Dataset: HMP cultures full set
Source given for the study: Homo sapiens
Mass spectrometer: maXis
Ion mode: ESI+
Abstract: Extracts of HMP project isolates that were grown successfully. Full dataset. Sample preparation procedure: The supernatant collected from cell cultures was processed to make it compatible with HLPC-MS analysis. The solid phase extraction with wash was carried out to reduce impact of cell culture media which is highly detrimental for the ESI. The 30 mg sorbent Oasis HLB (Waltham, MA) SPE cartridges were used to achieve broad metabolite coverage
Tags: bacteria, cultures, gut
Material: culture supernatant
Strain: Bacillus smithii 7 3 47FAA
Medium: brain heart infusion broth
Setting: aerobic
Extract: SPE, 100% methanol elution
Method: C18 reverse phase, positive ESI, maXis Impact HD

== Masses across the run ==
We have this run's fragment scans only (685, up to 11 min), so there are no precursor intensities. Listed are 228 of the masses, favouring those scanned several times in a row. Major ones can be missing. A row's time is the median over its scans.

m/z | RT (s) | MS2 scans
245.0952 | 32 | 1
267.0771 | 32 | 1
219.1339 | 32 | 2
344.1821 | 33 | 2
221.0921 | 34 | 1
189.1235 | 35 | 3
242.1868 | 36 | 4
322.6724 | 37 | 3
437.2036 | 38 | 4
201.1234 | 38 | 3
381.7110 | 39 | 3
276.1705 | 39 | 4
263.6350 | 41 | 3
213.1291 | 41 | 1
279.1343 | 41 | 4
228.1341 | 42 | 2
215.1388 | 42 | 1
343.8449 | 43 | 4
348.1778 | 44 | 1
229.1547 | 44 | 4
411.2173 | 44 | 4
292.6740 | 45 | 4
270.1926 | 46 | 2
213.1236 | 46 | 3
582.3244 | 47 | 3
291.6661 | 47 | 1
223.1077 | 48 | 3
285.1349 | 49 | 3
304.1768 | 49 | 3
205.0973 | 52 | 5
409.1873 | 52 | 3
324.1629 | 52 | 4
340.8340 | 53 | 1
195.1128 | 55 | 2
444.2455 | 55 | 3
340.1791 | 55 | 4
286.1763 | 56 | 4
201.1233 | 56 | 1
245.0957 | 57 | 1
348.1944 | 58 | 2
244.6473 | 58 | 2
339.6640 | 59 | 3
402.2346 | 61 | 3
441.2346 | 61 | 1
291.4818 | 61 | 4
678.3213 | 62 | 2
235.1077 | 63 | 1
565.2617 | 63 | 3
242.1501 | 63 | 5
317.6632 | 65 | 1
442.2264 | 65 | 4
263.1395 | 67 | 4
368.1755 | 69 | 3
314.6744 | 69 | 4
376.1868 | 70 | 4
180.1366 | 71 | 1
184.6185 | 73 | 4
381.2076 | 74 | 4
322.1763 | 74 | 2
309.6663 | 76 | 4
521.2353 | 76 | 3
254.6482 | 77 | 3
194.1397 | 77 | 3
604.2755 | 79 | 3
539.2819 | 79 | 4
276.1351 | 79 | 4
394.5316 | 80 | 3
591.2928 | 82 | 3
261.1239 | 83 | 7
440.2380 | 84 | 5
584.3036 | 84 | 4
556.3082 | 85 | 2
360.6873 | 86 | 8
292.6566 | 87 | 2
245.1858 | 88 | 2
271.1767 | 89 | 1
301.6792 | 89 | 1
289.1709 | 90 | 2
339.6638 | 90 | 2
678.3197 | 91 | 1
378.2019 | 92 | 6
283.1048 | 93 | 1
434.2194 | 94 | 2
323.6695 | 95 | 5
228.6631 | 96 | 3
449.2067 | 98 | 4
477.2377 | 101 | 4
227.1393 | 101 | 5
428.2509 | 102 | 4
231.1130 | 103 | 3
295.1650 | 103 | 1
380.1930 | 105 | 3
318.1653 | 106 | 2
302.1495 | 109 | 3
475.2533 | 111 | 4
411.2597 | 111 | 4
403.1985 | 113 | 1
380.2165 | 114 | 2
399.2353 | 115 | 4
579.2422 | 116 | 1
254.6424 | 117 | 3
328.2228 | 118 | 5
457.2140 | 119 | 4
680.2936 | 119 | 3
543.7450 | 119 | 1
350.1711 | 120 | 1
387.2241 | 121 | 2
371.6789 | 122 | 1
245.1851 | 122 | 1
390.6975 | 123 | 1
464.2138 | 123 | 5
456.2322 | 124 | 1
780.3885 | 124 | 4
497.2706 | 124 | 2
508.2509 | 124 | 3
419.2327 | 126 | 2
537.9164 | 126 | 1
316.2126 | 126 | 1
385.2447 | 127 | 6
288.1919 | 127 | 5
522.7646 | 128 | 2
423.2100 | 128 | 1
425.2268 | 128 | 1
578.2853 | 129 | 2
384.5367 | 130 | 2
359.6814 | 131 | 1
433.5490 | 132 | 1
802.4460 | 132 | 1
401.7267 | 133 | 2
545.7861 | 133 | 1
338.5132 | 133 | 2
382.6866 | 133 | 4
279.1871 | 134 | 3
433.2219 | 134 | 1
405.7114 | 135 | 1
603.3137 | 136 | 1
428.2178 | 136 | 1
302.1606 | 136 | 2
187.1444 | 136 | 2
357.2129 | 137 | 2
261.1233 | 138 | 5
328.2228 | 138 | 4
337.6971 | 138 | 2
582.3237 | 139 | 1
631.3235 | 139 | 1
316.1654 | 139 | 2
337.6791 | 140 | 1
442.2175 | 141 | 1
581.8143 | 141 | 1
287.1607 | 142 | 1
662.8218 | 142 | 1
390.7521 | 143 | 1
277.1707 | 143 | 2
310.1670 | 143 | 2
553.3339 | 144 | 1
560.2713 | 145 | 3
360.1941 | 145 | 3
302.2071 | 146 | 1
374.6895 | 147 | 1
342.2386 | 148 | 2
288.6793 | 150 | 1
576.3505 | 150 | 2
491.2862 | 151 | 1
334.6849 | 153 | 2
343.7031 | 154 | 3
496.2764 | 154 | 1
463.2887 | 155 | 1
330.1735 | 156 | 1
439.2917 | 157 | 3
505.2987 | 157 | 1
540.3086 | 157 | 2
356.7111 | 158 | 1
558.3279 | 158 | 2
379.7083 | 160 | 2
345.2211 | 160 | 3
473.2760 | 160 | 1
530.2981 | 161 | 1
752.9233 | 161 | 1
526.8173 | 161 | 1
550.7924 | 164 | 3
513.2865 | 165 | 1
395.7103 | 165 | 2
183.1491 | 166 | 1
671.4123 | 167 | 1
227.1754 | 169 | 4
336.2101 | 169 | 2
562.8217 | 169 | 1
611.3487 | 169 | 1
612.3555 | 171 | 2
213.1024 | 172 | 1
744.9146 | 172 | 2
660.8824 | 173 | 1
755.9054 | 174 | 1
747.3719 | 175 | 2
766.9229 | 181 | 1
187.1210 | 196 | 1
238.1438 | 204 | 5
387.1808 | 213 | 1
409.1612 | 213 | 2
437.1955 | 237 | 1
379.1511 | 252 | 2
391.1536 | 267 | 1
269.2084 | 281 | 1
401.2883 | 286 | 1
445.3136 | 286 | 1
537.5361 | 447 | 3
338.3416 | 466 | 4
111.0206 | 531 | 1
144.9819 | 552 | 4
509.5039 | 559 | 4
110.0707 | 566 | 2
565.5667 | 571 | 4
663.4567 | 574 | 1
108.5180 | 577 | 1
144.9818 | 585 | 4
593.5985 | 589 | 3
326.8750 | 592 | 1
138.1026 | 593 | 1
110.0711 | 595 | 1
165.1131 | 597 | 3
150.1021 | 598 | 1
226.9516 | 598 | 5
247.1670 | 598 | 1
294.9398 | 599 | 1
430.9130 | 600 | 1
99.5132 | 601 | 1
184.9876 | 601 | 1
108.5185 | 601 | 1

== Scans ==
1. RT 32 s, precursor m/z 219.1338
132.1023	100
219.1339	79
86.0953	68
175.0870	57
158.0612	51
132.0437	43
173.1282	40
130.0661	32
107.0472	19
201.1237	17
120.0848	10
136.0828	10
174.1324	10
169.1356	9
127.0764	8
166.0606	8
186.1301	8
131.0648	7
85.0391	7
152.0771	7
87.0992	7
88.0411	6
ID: Tentatively Serylleucine, CC(C)CC(NC(=O)C(N)CO)C(=O)O or a related isomer (C9H18N2O4, [M+H]+). Likely class: Carboxylic acids and derivatives. This scan alone may not settle the call.
Possible structures for C9H18N2O4 [M+H]+ (probability): 21% Serylleucine, CC(C)CC(NC(=O)C(N)CO)C(=O)O | 3% Ser-Ile, CCC(C)C(NC(=O)C(N)CO)C(=O)O | 76% none of these
Annotated peaks: 219.1339 precursor | 201.1237 C9H17N2O3+ | 173.1282 C8H17N2O2+ | 132.1023 C6H14NO2+ | 86.0953 C5H12N+ | 85.0391 C3H5N2O+

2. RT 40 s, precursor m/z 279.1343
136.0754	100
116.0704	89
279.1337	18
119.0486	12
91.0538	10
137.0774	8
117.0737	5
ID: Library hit: tyrosyl-proline; C14H18N2O4; [M+H]+; NC(Cc1ccc(O)cc1)C(=O)N1CCCC1C(=O)O. Belongs to Carboxylic acids and derivatives.
Annotated peaks: 279.1337 precursor | 136.0754 C8H10NO+ tyrosine immonium | 119.0486 C8H7O+ | 116.0704 C5H10NO2+ (*N1CCCC1C(=O)O) | 91.0538 C7H7+ benzyl/tropylium

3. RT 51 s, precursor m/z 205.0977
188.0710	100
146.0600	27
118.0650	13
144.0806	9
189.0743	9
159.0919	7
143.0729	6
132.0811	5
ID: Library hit: Tryptophan; C11H12N2O2; [M+H]+; NC(Cc1c[nH]c2ccccc12)C(=O)O. Ambiguous: O=C(O)CNCc1c[nH]c2ccccc12 fits too. Belongs to Indoles and derivatives.
Annotated peaks: 188.0710 C11H10NO2+ | 159.0919 C10H11N2+ | 146.0600 C9H8NO+ | 144.0806 C10H10N+ | 132.0811 C9H10N+ | 118.0650 C8H8N+

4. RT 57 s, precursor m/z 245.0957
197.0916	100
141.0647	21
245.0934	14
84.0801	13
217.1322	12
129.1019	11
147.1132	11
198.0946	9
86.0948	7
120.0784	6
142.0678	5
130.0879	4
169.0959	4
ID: Tentatively CSCCC1NC(=O)C2CC(O)CN2C1=O or a related isomer (C10H16N2O3S, [M+H]+). Likely class: Carboxylic acids and derivatives.
Annotated peaks: 245.0934 precursor | 197.0916 C9H13N2O3+ | 169.0959 C8H13N2O2+ | 147.1132 C6H15N2O2+ | 141.0647 C6H9N2O2+ | 129.1019 C6H13N2O+ | 84.0801 C5H10N+

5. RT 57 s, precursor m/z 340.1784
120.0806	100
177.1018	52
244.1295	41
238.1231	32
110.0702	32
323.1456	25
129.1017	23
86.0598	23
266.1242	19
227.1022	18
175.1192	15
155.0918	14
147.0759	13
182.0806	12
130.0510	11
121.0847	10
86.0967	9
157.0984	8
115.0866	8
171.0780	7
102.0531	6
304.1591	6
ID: [M+H]+ of C18H21N5O2; probably Alogliptin, Cn1c(=O)cc(N2CCCC(N)C2)n(Cc2ccccc2C#N)c1=O or a near isomer. This scan alone may not settle the call.
Possible structures for C18H21N5O2 [M+H]+ (probability): 42% Alogliptin, Cn1c(=O)cc(N2CCCC(N)C2)n(Cc2ccccc2C#N)c1=O | 58% none of these
Annotated peaks: 244.1295 C13H16N4O+• | 238.1231 C16H16NO+ | 182.0806 C7H10N4O2+• | 177.1018 C10H13N2O+ | 175.1192 C6H15N4O2+ | 155.0918 C6H11N4O+ | 129.1017 C6H13N2O+ | 115.0866 C5H11N2O+ | 110.0702 C5H8N3+ | 86.0967 C5H12N+ | 86.0598 C4H8NO+

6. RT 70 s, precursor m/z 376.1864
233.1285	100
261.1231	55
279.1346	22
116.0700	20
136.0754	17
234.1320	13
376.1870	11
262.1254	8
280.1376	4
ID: [M+H]+ of C19H25N3O5; probably Pro-Tyr-Pro, O=C(NC(Cc1ccc(O)cc1)C(=O)N1CCCC1C(=O)O)C1CCCN1 or a near isomer.
Annotated peaks: 376.1870 precursor | 279.1346 C14H19N2O4+ | 261.1231 C14H17N2O3+ | 233.1285 C13H17N2O2+ | 136.0754 C8H10NO+ | 116.0700 C5H10NO2+

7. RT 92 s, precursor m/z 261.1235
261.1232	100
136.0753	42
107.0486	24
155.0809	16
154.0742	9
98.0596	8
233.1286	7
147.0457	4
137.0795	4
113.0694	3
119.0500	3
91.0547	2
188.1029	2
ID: [M+H]+ of cyclo(tyrosyl-prolyl) (C14H16N2O3); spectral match. O=C1C(Cc2ccc(O)cc2)N=C(O)C2CCCN12. Compound class: Organic acids and derivatives > Carboxylic acids and derivatives.
Annotated peaks: 261.1232 precursor | 233.1286 C13H17N2O2+ | 155.0809 C7H11N2O2+ (*C1N=C(O)C2CCCN2C1=O) | 154.0742 C7H10N2O2+• | 136.0753 C8H10NO+ tyrosine immonium | 119.0500 C8H7O+ | 107.0486 C7H7O+ hydroxybenzyl | 98.0596 C5H8NO+ | 91.0547 C7H7+ benzyl/tropylium

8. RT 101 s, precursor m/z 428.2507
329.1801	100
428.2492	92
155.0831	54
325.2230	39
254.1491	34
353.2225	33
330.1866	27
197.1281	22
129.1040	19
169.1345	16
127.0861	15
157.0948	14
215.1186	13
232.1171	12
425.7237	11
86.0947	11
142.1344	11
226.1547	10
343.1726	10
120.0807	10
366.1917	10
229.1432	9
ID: [M+H]+ of C19H33N5O6; probably CC(C)C(N)C(=O)N1CCCC1C(=O)NCC(=O)NC(C(=O)NCC(=O)O)C(C)C or a near isomer. Likely class: Polypeptides.
Annotated peaks: 428.2492 precursor | 343.1726 C15H25N3O6+• | 330.1866 C14H26N4O5+• | 329.1801 C14H25N4O5+ | 325.2230 C16H29N4O3+ | 254.1491 C12H20N3O3+ | 226.1547 C11H20N3O2+ | 215.1186 C13H15N2O+ | 197.1281 C10H17N2O2+ | 142.1344 C7H16N3+ | 127.0861 C6H11N2O+

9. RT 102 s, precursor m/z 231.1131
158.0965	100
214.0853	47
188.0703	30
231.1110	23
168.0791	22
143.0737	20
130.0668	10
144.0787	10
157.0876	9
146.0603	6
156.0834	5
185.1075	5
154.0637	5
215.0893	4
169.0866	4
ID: Formula C13H14N2O2, ion [M+H]+. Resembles Tetrahydroharman-3-carboxylic acid (CC1NC(C(=O)O)Cc2c1[nH]c1ccccc21) but not peak for peak; possibly an isomer. Class: Alkaloids and derivatives > Harmala alkaloids.
Annotated peaks: 231.1110 precursor | 214.0853 C13H12NO2+ | 188.0703 C11H10NO2+ | 185.1075 C12H13N2+ | 168.0791 C12H10N+ | 158.0965 C11H12N+ | 154.0637 C11H8N+ | 146.0603 C9H8NO+ | 143.0737 C10H9N+•

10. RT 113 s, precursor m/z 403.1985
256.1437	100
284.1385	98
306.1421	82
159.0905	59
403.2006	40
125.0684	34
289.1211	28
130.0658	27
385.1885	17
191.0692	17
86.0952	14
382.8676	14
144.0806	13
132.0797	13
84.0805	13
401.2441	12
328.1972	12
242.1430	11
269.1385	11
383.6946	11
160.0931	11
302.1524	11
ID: Tentatively CC(O)C(NC(=O)C(Cc1c[nH]c2ccccc12)NC(=O)C1CCCN1)C(=O)O or a related isomer (C20H26N4O5, [M+H]+). Likely class: Carboxylic acids and derivatives.
Annotated peaks: 403.2006 precursor | 385.1885 C20H25N4O4+ | 306.1421 C15H20N3O4+ | 289.1211 C18H15N3O+• | 284.1385 C16H18N3O2+ | 256.1437 C15H18N3O+ | 191.0692 C11H11O3+ | 159.0905 C10H11N2+ | 144.0806 C10H10N+ | 132.0797 C9H10N+ | 130.0658 C9H8N+ | 86.0952 C5H12N+ | 84.0805 C5H10N+

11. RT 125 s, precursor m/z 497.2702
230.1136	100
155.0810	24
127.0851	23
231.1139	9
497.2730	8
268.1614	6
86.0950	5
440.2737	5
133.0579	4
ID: Tentatively CCC(C)C(NC(=O)C1CCCN1C(=O)CN)C(=O)N1CCCC1C(=O)NC(CC(N)=O)C(=O)O or a related isomer (C22H36N6O7, [M+H]+). Likely class: Polypeptides.
Annotated peaks: 497.2730 precursor | 268.1614 C8H22N5O5+ | 231.1139 C13H15N2O2+ | 230.1136 C9H16N3O4+ | 155.0810 C7H11N2O2+ | 86.0950 C5H12N+

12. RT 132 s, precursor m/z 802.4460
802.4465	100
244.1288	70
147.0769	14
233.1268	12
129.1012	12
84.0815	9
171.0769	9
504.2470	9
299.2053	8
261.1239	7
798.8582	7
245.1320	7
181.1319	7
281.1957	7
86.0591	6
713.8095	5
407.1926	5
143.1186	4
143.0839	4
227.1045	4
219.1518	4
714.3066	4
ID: Tentatively CC(NC(=O)C(N)CCCCN)C(=O)NC(C(=O)N1CCCC1C(=O)NC(Cc1ccc(O)cc1)C(=O)N1CCCC1C(=O)NC(CCC(N)=O)C(=O)O)C(C)C or a related isomer (C38H59N9O10, [M+H]+).
Annotated peaks: 802.4465 precursor | 261.1239 C14H17N2O3+ | 171.0769 C7H11N2O3+ | 147.0769 C5H11N2O3+ | 143.1186 C7H15N2O+ | 129.1012 C6H13N2O+ | 86.0591 C4H8NO+ | 84.0815 C5H10N+

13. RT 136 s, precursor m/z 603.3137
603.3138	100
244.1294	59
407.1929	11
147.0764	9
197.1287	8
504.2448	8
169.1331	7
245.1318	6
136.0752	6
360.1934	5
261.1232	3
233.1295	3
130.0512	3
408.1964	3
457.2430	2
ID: [M+H]+ of C29H42N6O8; probably CC(C)C(N)C(=O)N1CCCC1C(=O)NC(Cc1ccc(O)cc1)C(=O)N1CCCC1C(=O)NC(CCC(N)=O)C(=O)O or a near isomer. Likely class: Polypeptides.
Annotated peaks: 603.3138 precursor | 504.2448 C24H34N5O7+ | 261.1232 C14H17N2O3+ | 244.1294 C10H18N3O4+ | 233.1295 C13H17N2O2+ | 197.1287 C10H17N2O2+ | 169.1331 C9H17N2O+ | 147.0764 C5H11N2O3+ | 136.0752 C8H10NO+

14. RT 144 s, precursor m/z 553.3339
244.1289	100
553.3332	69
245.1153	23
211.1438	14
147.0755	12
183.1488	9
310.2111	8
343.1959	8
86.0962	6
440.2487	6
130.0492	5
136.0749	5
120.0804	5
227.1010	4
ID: Tentatively CC(C)CC(N)C(=O)N1CCCC1C(=O)NC(C(=O)N1CCCC1C(=O)NC(CCC(N)=O)C(=O)O)C(C)C or a related isomer (C26H44N6O7, [M+H]+).
Annotated peaks: 553.3332 precursor | 440.2487 C20H34N5O6+ | 343.1959 C15H27N4O5+ | 310.2111 C16H28N3O3+ | 244.1289 C10H18N3O4+ | 211.1438 C11H19N2O2+ | 183.1488 C10H19N2O+ | 147.0755 C5H11N2O3+ | 136.0749 C8H10NO+ | 130.0492 C5H8NO3+ | 86.0962 C5H12N+

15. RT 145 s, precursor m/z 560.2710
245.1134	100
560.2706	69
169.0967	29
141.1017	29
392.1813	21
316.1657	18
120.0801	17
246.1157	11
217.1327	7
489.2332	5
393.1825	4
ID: [M+H]+ of C27H37N5O8; probably CC(N)C(=O)N1CCCC1C(=O)NC(Cc1ccccc1)C(=O)N1CCCC1C(=O)NC(CCC(=O)O)C(=O)O or a near isomer. Likely class: Polypeptides.
Annotated peaks: 560.2706 precursor | 489.2332 C24H33N4O7+ | 392.1813 C19H26N3O6+ | 316.1657 C17H22N3O3+ | 245.1134 C10H17N2O5+ | 217.1327 C13H17N2O+ | 169.0967 C8H13N2O2+ | 141.1017 C7H13N2O+

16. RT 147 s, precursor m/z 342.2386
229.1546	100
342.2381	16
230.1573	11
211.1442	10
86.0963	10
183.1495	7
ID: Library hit: diprotin A; C17H31N3O4; [M+H]+; CCC(C)C(N)C(=O)N1CCCC1C(=O)NC(C(=O)O)C(C)CC. No standard was run, so an isomer is possible. Compound class: Carboxylic acids and derivatives.
Annotated peaks: 342.2381 precursor | 229.1546 C11H21N2O3+ | 211.1442 C11H19N2O2+ | 183.1495 C10H19N2O+ | 86.0963 C5H12N+

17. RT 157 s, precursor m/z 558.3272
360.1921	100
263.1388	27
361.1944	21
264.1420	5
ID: [M+H]+ of C29H43N5O6; probably CC(C)C(N)C(=O)NC(C(=O)N1CCCC1C(=O)N1CCCC1C(=O)NC(Cc1ccccc1)C(=O)O)C(C)C or a near isomer. Likely class: Polypeptides.
Annotated peaks: 360.1921 C19H26N3O4+ | 263.1388 C14H19N2O3+

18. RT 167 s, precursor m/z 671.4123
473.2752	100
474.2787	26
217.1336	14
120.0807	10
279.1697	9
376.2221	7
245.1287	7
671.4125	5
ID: Tentatively CC(C)CC(NC(=O)C(Cc1ccccc1)NC(=O)C1CCCN1C(=O)C1CCCN1C(=O)C(NC(=O)C(N)C(C)C)C(C)C)C(=O)O or a related isomer (C35H54N6O7, [M+H]+). Likely class: Polypeptides.
Annotated peaks: 671.4125 precursor | 473.2752 C25H37N4O5+ | 376.2221 C20H30N3O4+ | 279.1697 C15H23N2O3+ | 245.1287 C14H17N2O2+ | 217.1336 C13H17N2O+

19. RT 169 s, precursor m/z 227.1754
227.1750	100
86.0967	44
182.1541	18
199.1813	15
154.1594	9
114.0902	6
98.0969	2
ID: Tentatively Cyclo(L-leucyl-leucyl), CC(C)CC1NC(=O)C(CC(C)C)NC1=O or a related isomer (C12H22N2O2, [M+H]+). Likely class: Carboxylic acids and derivatives.
Annotated peaks: 227.1750 precursor | 199.1813 C11H23N2O+ | 182.1541 C11H20NO+ | 154.1594 C10H20N+ | 114.0902 C6H12NO+ | 98.0969 C6H12N+ | 86.0967 C5H12N+

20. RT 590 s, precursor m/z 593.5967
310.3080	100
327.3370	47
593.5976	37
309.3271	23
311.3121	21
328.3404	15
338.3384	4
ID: [M+H]+ of C38H76N2O2; probably CCCCCCCCCCCCCCCCCC(=O)NCCNC(=O)CCCCCCCCCCCCCCCCC or a near isomer. Likely class: Fatty Acyls.
Annotated peaks: 593.5976 precursor | 338.3384 C22H44NO+ | 327.3370 C20H43N2O+ | 310.3080 C20H40NO+ | 309.3271 C20H41N2+

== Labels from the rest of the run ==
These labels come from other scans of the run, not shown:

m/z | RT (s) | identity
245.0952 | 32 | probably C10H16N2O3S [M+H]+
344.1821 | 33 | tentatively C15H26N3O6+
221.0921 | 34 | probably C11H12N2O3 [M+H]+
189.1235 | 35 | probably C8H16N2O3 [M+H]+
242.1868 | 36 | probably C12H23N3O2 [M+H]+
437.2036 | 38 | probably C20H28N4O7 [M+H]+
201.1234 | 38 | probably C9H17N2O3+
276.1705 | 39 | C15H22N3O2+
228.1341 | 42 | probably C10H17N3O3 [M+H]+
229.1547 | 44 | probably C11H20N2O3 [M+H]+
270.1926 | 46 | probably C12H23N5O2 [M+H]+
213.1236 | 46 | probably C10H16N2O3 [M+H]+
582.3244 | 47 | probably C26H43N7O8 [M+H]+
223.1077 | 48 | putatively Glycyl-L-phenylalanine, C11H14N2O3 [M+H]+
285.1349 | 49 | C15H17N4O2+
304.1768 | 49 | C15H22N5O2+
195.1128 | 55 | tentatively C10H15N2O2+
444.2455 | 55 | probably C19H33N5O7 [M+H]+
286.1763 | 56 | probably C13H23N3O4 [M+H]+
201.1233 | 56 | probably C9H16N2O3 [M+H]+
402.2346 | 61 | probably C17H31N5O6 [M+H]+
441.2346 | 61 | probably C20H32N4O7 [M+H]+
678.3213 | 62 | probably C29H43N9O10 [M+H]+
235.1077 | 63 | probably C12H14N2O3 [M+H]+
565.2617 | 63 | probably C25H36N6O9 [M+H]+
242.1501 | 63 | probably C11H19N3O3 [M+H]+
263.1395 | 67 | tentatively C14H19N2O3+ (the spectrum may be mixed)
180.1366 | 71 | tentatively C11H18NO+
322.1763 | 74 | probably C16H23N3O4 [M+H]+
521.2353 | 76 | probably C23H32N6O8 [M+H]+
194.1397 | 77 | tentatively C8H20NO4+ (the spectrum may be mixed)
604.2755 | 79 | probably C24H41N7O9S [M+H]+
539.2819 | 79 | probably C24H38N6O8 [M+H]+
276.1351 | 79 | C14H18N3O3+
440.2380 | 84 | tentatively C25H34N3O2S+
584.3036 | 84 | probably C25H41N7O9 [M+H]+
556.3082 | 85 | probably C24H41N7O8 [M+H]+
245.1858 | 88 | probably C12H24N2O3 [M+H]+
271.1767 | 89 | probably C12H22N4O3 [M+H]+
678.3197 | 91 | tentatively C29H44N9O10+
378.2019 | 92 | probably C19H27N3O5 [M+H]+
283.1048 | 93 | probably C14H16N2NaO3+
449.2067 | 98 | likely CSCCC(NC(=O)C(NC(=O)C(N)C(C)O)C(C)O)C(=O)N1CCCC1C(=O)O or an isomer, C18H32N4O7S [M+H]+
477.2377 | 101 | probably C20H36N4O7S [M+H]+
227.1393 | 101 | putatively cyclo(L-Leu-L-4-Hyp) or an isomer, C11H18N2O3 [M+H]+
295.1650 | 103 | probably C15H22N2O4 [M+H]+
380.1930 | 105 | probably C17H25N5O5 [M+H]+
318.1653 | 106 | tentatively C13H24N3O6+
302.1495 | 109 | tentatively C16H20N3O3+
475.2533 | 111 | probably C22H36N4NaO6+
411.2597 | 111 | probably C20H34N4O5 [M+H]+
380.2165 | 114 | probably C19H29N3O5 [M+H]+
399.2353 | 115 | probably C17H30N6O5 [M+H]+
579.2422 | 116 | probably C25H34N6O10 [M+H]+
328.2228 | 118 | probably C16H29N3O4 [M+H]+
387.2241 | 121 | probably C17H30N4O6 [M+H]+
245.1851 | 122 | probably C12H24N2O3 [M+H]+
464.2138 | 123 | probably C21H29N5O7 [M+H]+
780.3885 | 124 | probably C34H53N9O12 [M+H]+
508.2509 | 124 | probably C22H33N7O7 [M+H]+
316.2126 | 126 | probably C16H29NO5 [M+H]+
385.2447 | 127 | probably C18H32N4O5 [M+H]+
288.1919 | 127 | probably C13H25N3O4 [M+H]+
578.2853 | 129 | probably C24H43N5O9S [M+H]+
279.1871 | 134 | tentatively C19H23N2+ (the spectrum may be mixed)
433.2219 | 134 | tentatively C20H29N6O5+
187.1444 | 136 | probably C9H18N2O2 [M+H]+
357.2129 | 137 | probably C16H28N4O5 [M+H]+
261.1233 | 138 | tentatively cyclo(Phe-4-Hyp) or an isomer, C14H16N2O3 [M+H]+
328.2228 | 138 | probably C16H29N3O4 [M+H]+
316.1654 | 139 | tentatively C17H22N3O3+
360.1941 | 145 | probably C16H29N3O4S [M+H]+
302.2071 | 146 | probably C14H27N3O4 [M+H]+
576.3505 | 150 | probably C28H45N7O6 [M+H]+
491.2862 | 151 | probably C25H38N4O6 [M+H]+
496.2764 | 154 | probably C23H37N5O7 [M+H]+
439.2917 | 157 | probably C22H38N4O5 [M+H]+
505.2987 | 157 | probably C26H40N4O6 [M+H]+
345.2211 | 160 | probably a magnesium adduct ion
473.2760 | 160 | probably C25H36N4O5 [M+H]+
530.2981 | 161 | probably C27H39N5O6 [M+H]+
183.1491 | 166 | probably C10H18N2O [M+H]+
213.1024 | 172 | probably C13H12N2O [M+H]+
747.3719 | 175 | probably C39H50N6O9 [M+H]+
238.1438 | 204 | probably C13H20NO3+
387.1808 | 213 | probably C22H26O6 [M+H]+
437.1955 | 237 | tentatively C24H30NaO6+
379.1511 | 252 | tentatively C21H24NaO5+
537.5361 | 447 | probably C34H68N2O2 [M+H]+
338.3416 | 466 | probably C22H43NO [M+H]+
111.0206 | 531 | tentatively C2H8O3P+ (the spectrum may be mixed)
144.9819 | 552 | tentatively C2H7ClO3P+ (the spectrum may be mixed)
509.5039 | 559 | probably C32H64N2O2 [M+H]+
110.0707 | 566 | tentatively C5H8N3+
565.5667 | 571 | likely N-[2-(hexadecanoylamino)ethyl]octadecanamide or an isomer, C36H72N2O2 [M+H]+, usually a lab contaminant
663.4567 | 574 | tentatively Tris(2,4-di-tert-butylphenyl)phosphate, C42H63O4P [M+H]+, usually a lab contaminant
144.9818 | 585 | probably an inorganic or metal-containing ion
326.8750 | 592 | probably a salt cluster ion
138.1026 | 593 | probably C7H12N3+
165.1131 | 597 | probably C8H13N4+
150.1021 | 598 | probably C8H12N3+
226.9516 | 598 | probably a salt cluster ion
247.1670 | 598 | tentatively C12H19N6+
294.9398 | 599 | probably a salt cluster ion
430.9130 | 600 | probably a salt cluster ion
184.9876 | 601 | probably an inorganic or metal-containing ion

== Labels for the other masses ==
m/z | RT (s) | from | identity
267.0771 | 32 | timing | probably [M+Na]+ of the molecule that gives 245.0952 (C10H16N2O3S)
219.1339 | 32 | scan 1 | tentatively Serylleucine or an isomer, C9H18N2O4 [M+H]+
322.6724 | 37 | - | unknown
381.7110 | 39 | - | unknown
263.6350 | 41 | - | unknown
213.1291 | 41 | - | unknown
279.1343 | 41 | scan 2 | putatively tyrosyl-proline, C14H18N2O4 [M+H]+
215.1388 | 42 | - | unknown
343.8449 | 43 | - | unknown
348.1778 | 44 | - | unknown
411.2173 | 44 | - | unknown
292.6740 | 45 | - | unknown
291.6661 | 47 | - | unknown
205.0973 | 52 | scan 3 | putatively Tryptophan or an isomer, C11H12N2O2 [M+H]+
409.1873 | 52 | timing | probably [2M+H]+ of the molecule that gives 205.0973 (putatively Tryptophan or an isomer)
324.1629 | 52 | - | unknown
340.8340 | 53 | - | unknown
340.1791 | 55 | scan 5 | likely Alogliptin or an isomer, C18H21N5O2 [M+H]+
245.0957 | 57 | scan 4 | tentatively CSCCC1NC(=O)C2CC(O)CN2C1=O or an isomer, C10H16N2O3S [M+H]+
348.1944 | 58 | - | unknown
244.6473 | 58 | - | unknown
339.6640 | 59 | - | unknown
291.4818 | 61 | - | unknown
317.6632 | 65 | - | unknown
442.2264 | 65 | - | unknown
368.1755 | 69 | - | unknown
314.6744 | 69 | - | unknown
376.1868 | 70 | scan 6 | likely Pro-Tyr-Pro or an isomer, C19H25N3O5 [M+H]+
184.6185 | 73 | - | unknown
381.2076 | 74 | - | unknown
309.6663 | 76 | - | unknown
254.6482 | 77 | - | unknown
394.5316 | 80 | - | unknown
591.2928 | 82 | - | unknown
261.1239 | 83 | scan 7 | putatively cyclo(tyrosyl-prolyl), C14H16N2O3 [M+H]+
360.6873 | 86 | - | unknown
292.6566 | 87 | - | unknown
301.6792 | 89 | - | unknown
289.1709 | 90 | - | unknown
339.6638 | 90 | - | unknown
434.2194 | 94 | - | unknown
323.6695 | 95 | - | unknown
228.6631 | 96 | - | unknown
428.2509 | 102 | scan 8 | likely CC(C)C(N)C(=O)N1CCCC1C(=O)NCC(=O)NC(C(=O)NCC(=O)O)C(C)C or an isomer, C19H33N5O6 [M+H]+
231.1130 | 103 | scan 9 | tentatively Tetrahydroharman-3-carboxylic acid or an isomer, C13H14N2O2 [M+H]+
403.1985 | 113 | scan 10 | tentatively CC(O)C(NC(=O)C(Cc1c[nH]c2ccccc12)NC(=O)C1CCCN1)C(=O)O or an isomer, C20H26N4O5 [M+H]+
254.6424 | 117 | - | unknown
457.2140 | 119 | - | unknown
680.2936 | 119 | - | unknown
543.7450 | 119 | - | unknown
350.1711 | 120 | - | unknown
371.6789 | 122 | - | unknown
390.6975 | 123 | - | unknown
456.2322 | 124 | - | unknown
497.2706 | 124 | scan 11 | tentatively CCC(C)C(NC(=O)C1CCCN1C(=O)CN)C(=O)N1CCCC1C(=O)NC(CC(N)=O)C(=O)O or an isomer, C22H36N6O7 [M+H]+
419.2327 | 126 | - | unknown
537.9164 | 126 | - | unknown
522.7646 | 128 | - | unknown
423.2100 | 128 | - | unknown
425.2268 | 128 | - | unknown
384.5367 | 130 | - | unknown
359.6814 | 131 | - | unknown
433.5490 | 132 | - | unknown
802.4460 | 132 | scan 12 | tentatively CC(NC(=O)C(N)CCCCN)C(=O)NC(C(=O)N1CCCC1C(=O)NC(Cc1ccc(O)cc1)C(=O)N1CCCC1C(=O)NC(CCC(N)=O)C(=O)O)C(C)C or an isomer, C38H59N9O10 [M+H]+
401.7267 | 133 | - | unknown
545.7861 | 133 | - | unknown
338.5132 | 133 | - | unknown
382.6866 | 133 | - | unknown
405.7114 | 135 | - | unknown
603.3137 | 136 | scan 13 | likely CC(C)C(N)C(=O)N1CCCC1C(=O)NC(Cc1ccc(O)cc1)C(=O)N1CCCC1C(=O)NC(CCC(N)=O)C(=O)O or an isomer, C29H42N6O8 [M+H]+
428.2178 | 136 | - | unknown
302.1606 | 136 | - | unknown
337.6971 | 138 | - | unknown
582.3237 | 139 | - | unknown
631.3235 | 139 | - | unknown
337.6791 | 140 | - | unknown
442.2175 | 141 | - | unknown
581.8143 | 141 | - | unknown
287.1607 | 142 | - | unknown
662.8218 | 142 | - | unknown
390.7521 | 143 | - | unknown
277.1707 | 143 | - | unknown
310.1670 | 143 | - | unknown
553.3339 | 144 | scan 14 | tentatively CC(C)CC(N)C(=O)N1CCCC1C(=O)NC(C(=O)N1CCCC1C(=O)NC(CCC(N)=O)C(=O)O)C(C)C or an isomer, C26H44N6O7 [M+H]+
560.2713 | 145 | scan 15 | likely CC(N)C(=O)N1CCCC1C(=O)NC(Cc1ccccc1)C(=O)N1CCCC1C(=O)NC(CCC(=O)O)C(=O)O or an isomer, C27H37N5O8 [M+H]+
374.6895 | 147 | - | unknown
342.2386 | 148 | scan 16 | putatively diprotin A or an isomer, C17H31N3O4 [M+H]+
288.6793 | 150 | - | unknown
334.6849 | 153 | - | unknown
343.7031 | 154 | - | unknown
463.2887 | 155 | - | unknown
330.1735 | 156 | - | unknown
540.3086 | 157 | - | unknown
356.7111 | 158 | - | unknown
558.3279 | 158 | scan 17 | likely CC(C)C(N)C(=O)NC(C(=O)N1CCCC1C(=O)N1CCCC1C(=O)NC(Cc1ccccc1)C(=O)O)C(C)C or an isomer, C29H43N5O6 [M+H]+
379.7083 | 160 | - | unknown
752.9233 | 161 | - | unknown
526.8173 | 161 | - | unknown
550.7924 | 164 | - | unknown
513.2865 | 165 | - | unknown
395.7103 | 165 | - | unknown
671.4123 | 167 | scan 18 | tentatively CC(C)CC(NC(=O)C(Cc1ccccc1)NC(=O)C1CCCN1C(=O)C1CCCN1C(=O)C(NC(=O)C(N)C(C)C)C(C)C)C(=O)O or an isomer, C35H54N6O7 [M+H]+
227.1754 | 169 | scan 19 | tentatively Cyclo(L-leucyl-leucyl) or an isomer, C12H22N2O2 [M+H]+
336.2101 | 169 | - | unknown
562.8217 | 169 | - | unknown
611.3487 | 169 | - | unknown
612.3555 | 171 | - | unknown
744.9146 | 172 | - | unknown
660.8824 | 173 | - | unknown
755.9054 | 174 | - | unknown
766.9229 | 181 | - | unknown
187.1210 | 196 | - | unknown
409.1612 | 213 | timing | probably [M+Na]+ of the molecule that gives 387.1808 (C22H26O6)
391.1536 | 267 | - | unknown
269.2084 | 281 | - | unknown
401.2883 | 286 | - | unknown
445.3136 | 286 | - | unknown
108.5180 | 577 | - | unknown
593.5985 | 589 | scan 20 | likely CCCCCCCCCCCCCCCCCC(=O)NCCNC(=O)CCCCCCCCCCCCCCCCC or an isomer, C38H76N2O2 [M+H]+, usually a lab contaminant
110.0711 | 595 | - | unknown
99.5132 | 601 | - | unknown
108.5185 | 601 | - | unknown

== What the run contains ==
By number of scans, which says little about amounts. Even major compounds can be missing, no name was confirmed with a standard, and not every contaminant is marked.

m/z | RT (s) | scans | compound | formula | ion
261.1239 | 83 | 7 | putatively cyclo(tyrosyl-prolyl) | C14H16N2O3 | [M+H]+
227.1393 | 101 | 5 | putatively cyclo(L-Leu-L-4-Hyp) or an isomer | C11H18N2O3 | [M+H]+
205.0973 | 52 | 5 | putatively Tryptophan or an isomer | C11H12N2O2 | [M+H]+
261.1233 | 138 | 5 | tentatively cyclo(Phe-4-Hyp) or an isomer | C14H16N2O3 | [M+H]+
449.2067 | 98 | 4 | likely CSCCC(NC(=O)C(NC(=O)C(N)C(C)O)C(C)O)C(=O)N1CCCC1C(=O)O or an isomer | C18H32N4O7S | [M+H]+
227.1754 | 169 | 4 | tentatively Cyclo(L-leucyl-leucyl) or an isomer | C12H22N2O2 | [M+H]+
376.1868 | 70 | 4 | likely Pro-Tyr-Pro or an isomer | C19H25N3O5 | [M+H]+
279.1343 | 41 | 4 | putatively tyrosyl-proline | C14H18N2O4 | [M+H]+
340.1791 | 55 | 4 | likely Alogliptin or an isomer | C18H21N5O2 | [M+H]+
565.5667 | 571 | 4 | likely N-[2-(hexadecanoylamino)ethyl]octadecanamide or an isomer, usually a lab contaminant | C36H72N2O2 | [M+H]+
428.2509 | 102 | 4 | likely CC(C)C(N)C(=O)N1CCCC1C(=O)NCC(=O)NC(C(=O)NCC(=O)O)C(C)C or an isomer | C19H33N5O6 | [M+H]+
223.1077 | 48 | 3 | putatively Glycyl-L-phenylalanine | C11H14N2O3 | [M+H]+
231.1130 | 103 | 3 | tentatively Tetrahydroharman-3-carboxylic acid or an isomer | C13H14N2O2 | [M+H]+
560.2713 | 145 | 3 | likely CC(N)C(=O)N1CCCC1C(=O)NC(Cc1ccccc1)C(=O)N1CCCC1C(=O)NC(CCC(=O)O)C(=O)O or an isomer | C27H37N5O8 | [M+H]+
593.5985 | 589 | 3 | likely CCCCCCCCCCCCCCCCCC(=O)NCCNC(=O)CCCCCCCCCCCCCCCCC or an isomer, usually a lab contaminant | C38H76N2O2 | [M+H]+
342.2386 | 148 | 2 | putatively diprotin A or an isomer | C17H31N3O4 | [M+H]+
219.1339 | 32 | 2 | tentatively Serylleucine or an isomer | C9H18N2O4 | [M+H]+
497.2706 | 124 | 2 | tentatively CCC(C)C(NC(=O)C1CCCN1C(=O)CN)C(=O)N1CCCC1C(=O)NC(CC(N)=O)C(=O)O or an isomer | C22H36N6O7 | [M+H]+
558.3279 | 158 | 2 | likely CC(C)C(N)C(=O)NC(C(=O)N1CCCC1C(=O)N1CCCC1C(=O)NC(Cc1ccccc1)C(=O)O)C(C)C or an isomer | C29H43N5O6 | [M+H]+
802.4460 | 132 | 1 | tentatively CC(NC(=O)C(N)CCCCN)C(=O)NC(C(=O)N1CCCC1C(=O)NC(Cc1ccc(O)cc1)C(=O)N1CCCC1C(=O)NC(CCC(N)=O)C(=O)O)C(C)C or an isomer | C38H59N9O10 | [M+H]+
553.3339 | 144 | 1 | tentatively CC(C)CC(N)C(=O)N1CCCC1C(=O)NC(C(=O)N1CCCC1C(=O)NC(CCC(N)=O)C(=O)O)C(C)C or an isomer | C26H44N6O7 | [M+H]+
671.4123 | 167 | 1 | tentatively CC(C)CC(NC(=O)C(Cc1ccccc1)NC(=O)C1CCCN1C(=O)C1CCCN1C(=O)C(NC(=O)C(N)C(C)C)C(C)C)C(=O)O or an isomer | C35H54N6O7 | [M+H]+
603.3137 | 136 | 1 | likely CC(C)C(N)C(=O)N1CCCC1C(=O)NC(Cc1ccc(O)cc1)C(=O)N1CCCC1C(=O)NC(CCC(N)=O)C(=O)O or an isomer | C29H42N6O8 | [M+H]+
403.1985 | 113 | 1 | tentatively CC(O)C(NC(=O)C(Cc1c[nH]c2ccccc12)NC(=O)C1CCCN1)C(=O)O or an isomer | C20H26N4O5 | [M+H]+
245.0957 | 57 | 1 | tentatively CSCCC1NC(=O)C2CC(O)CN2C1=O or an isomer | C10H16N2O3S | [M+H]+
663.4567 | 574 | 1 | tentatively Tris(2,4-di-tert-butylphenyl)phosphate, usually a lab contaminant | C42H63O4P | [M+H]+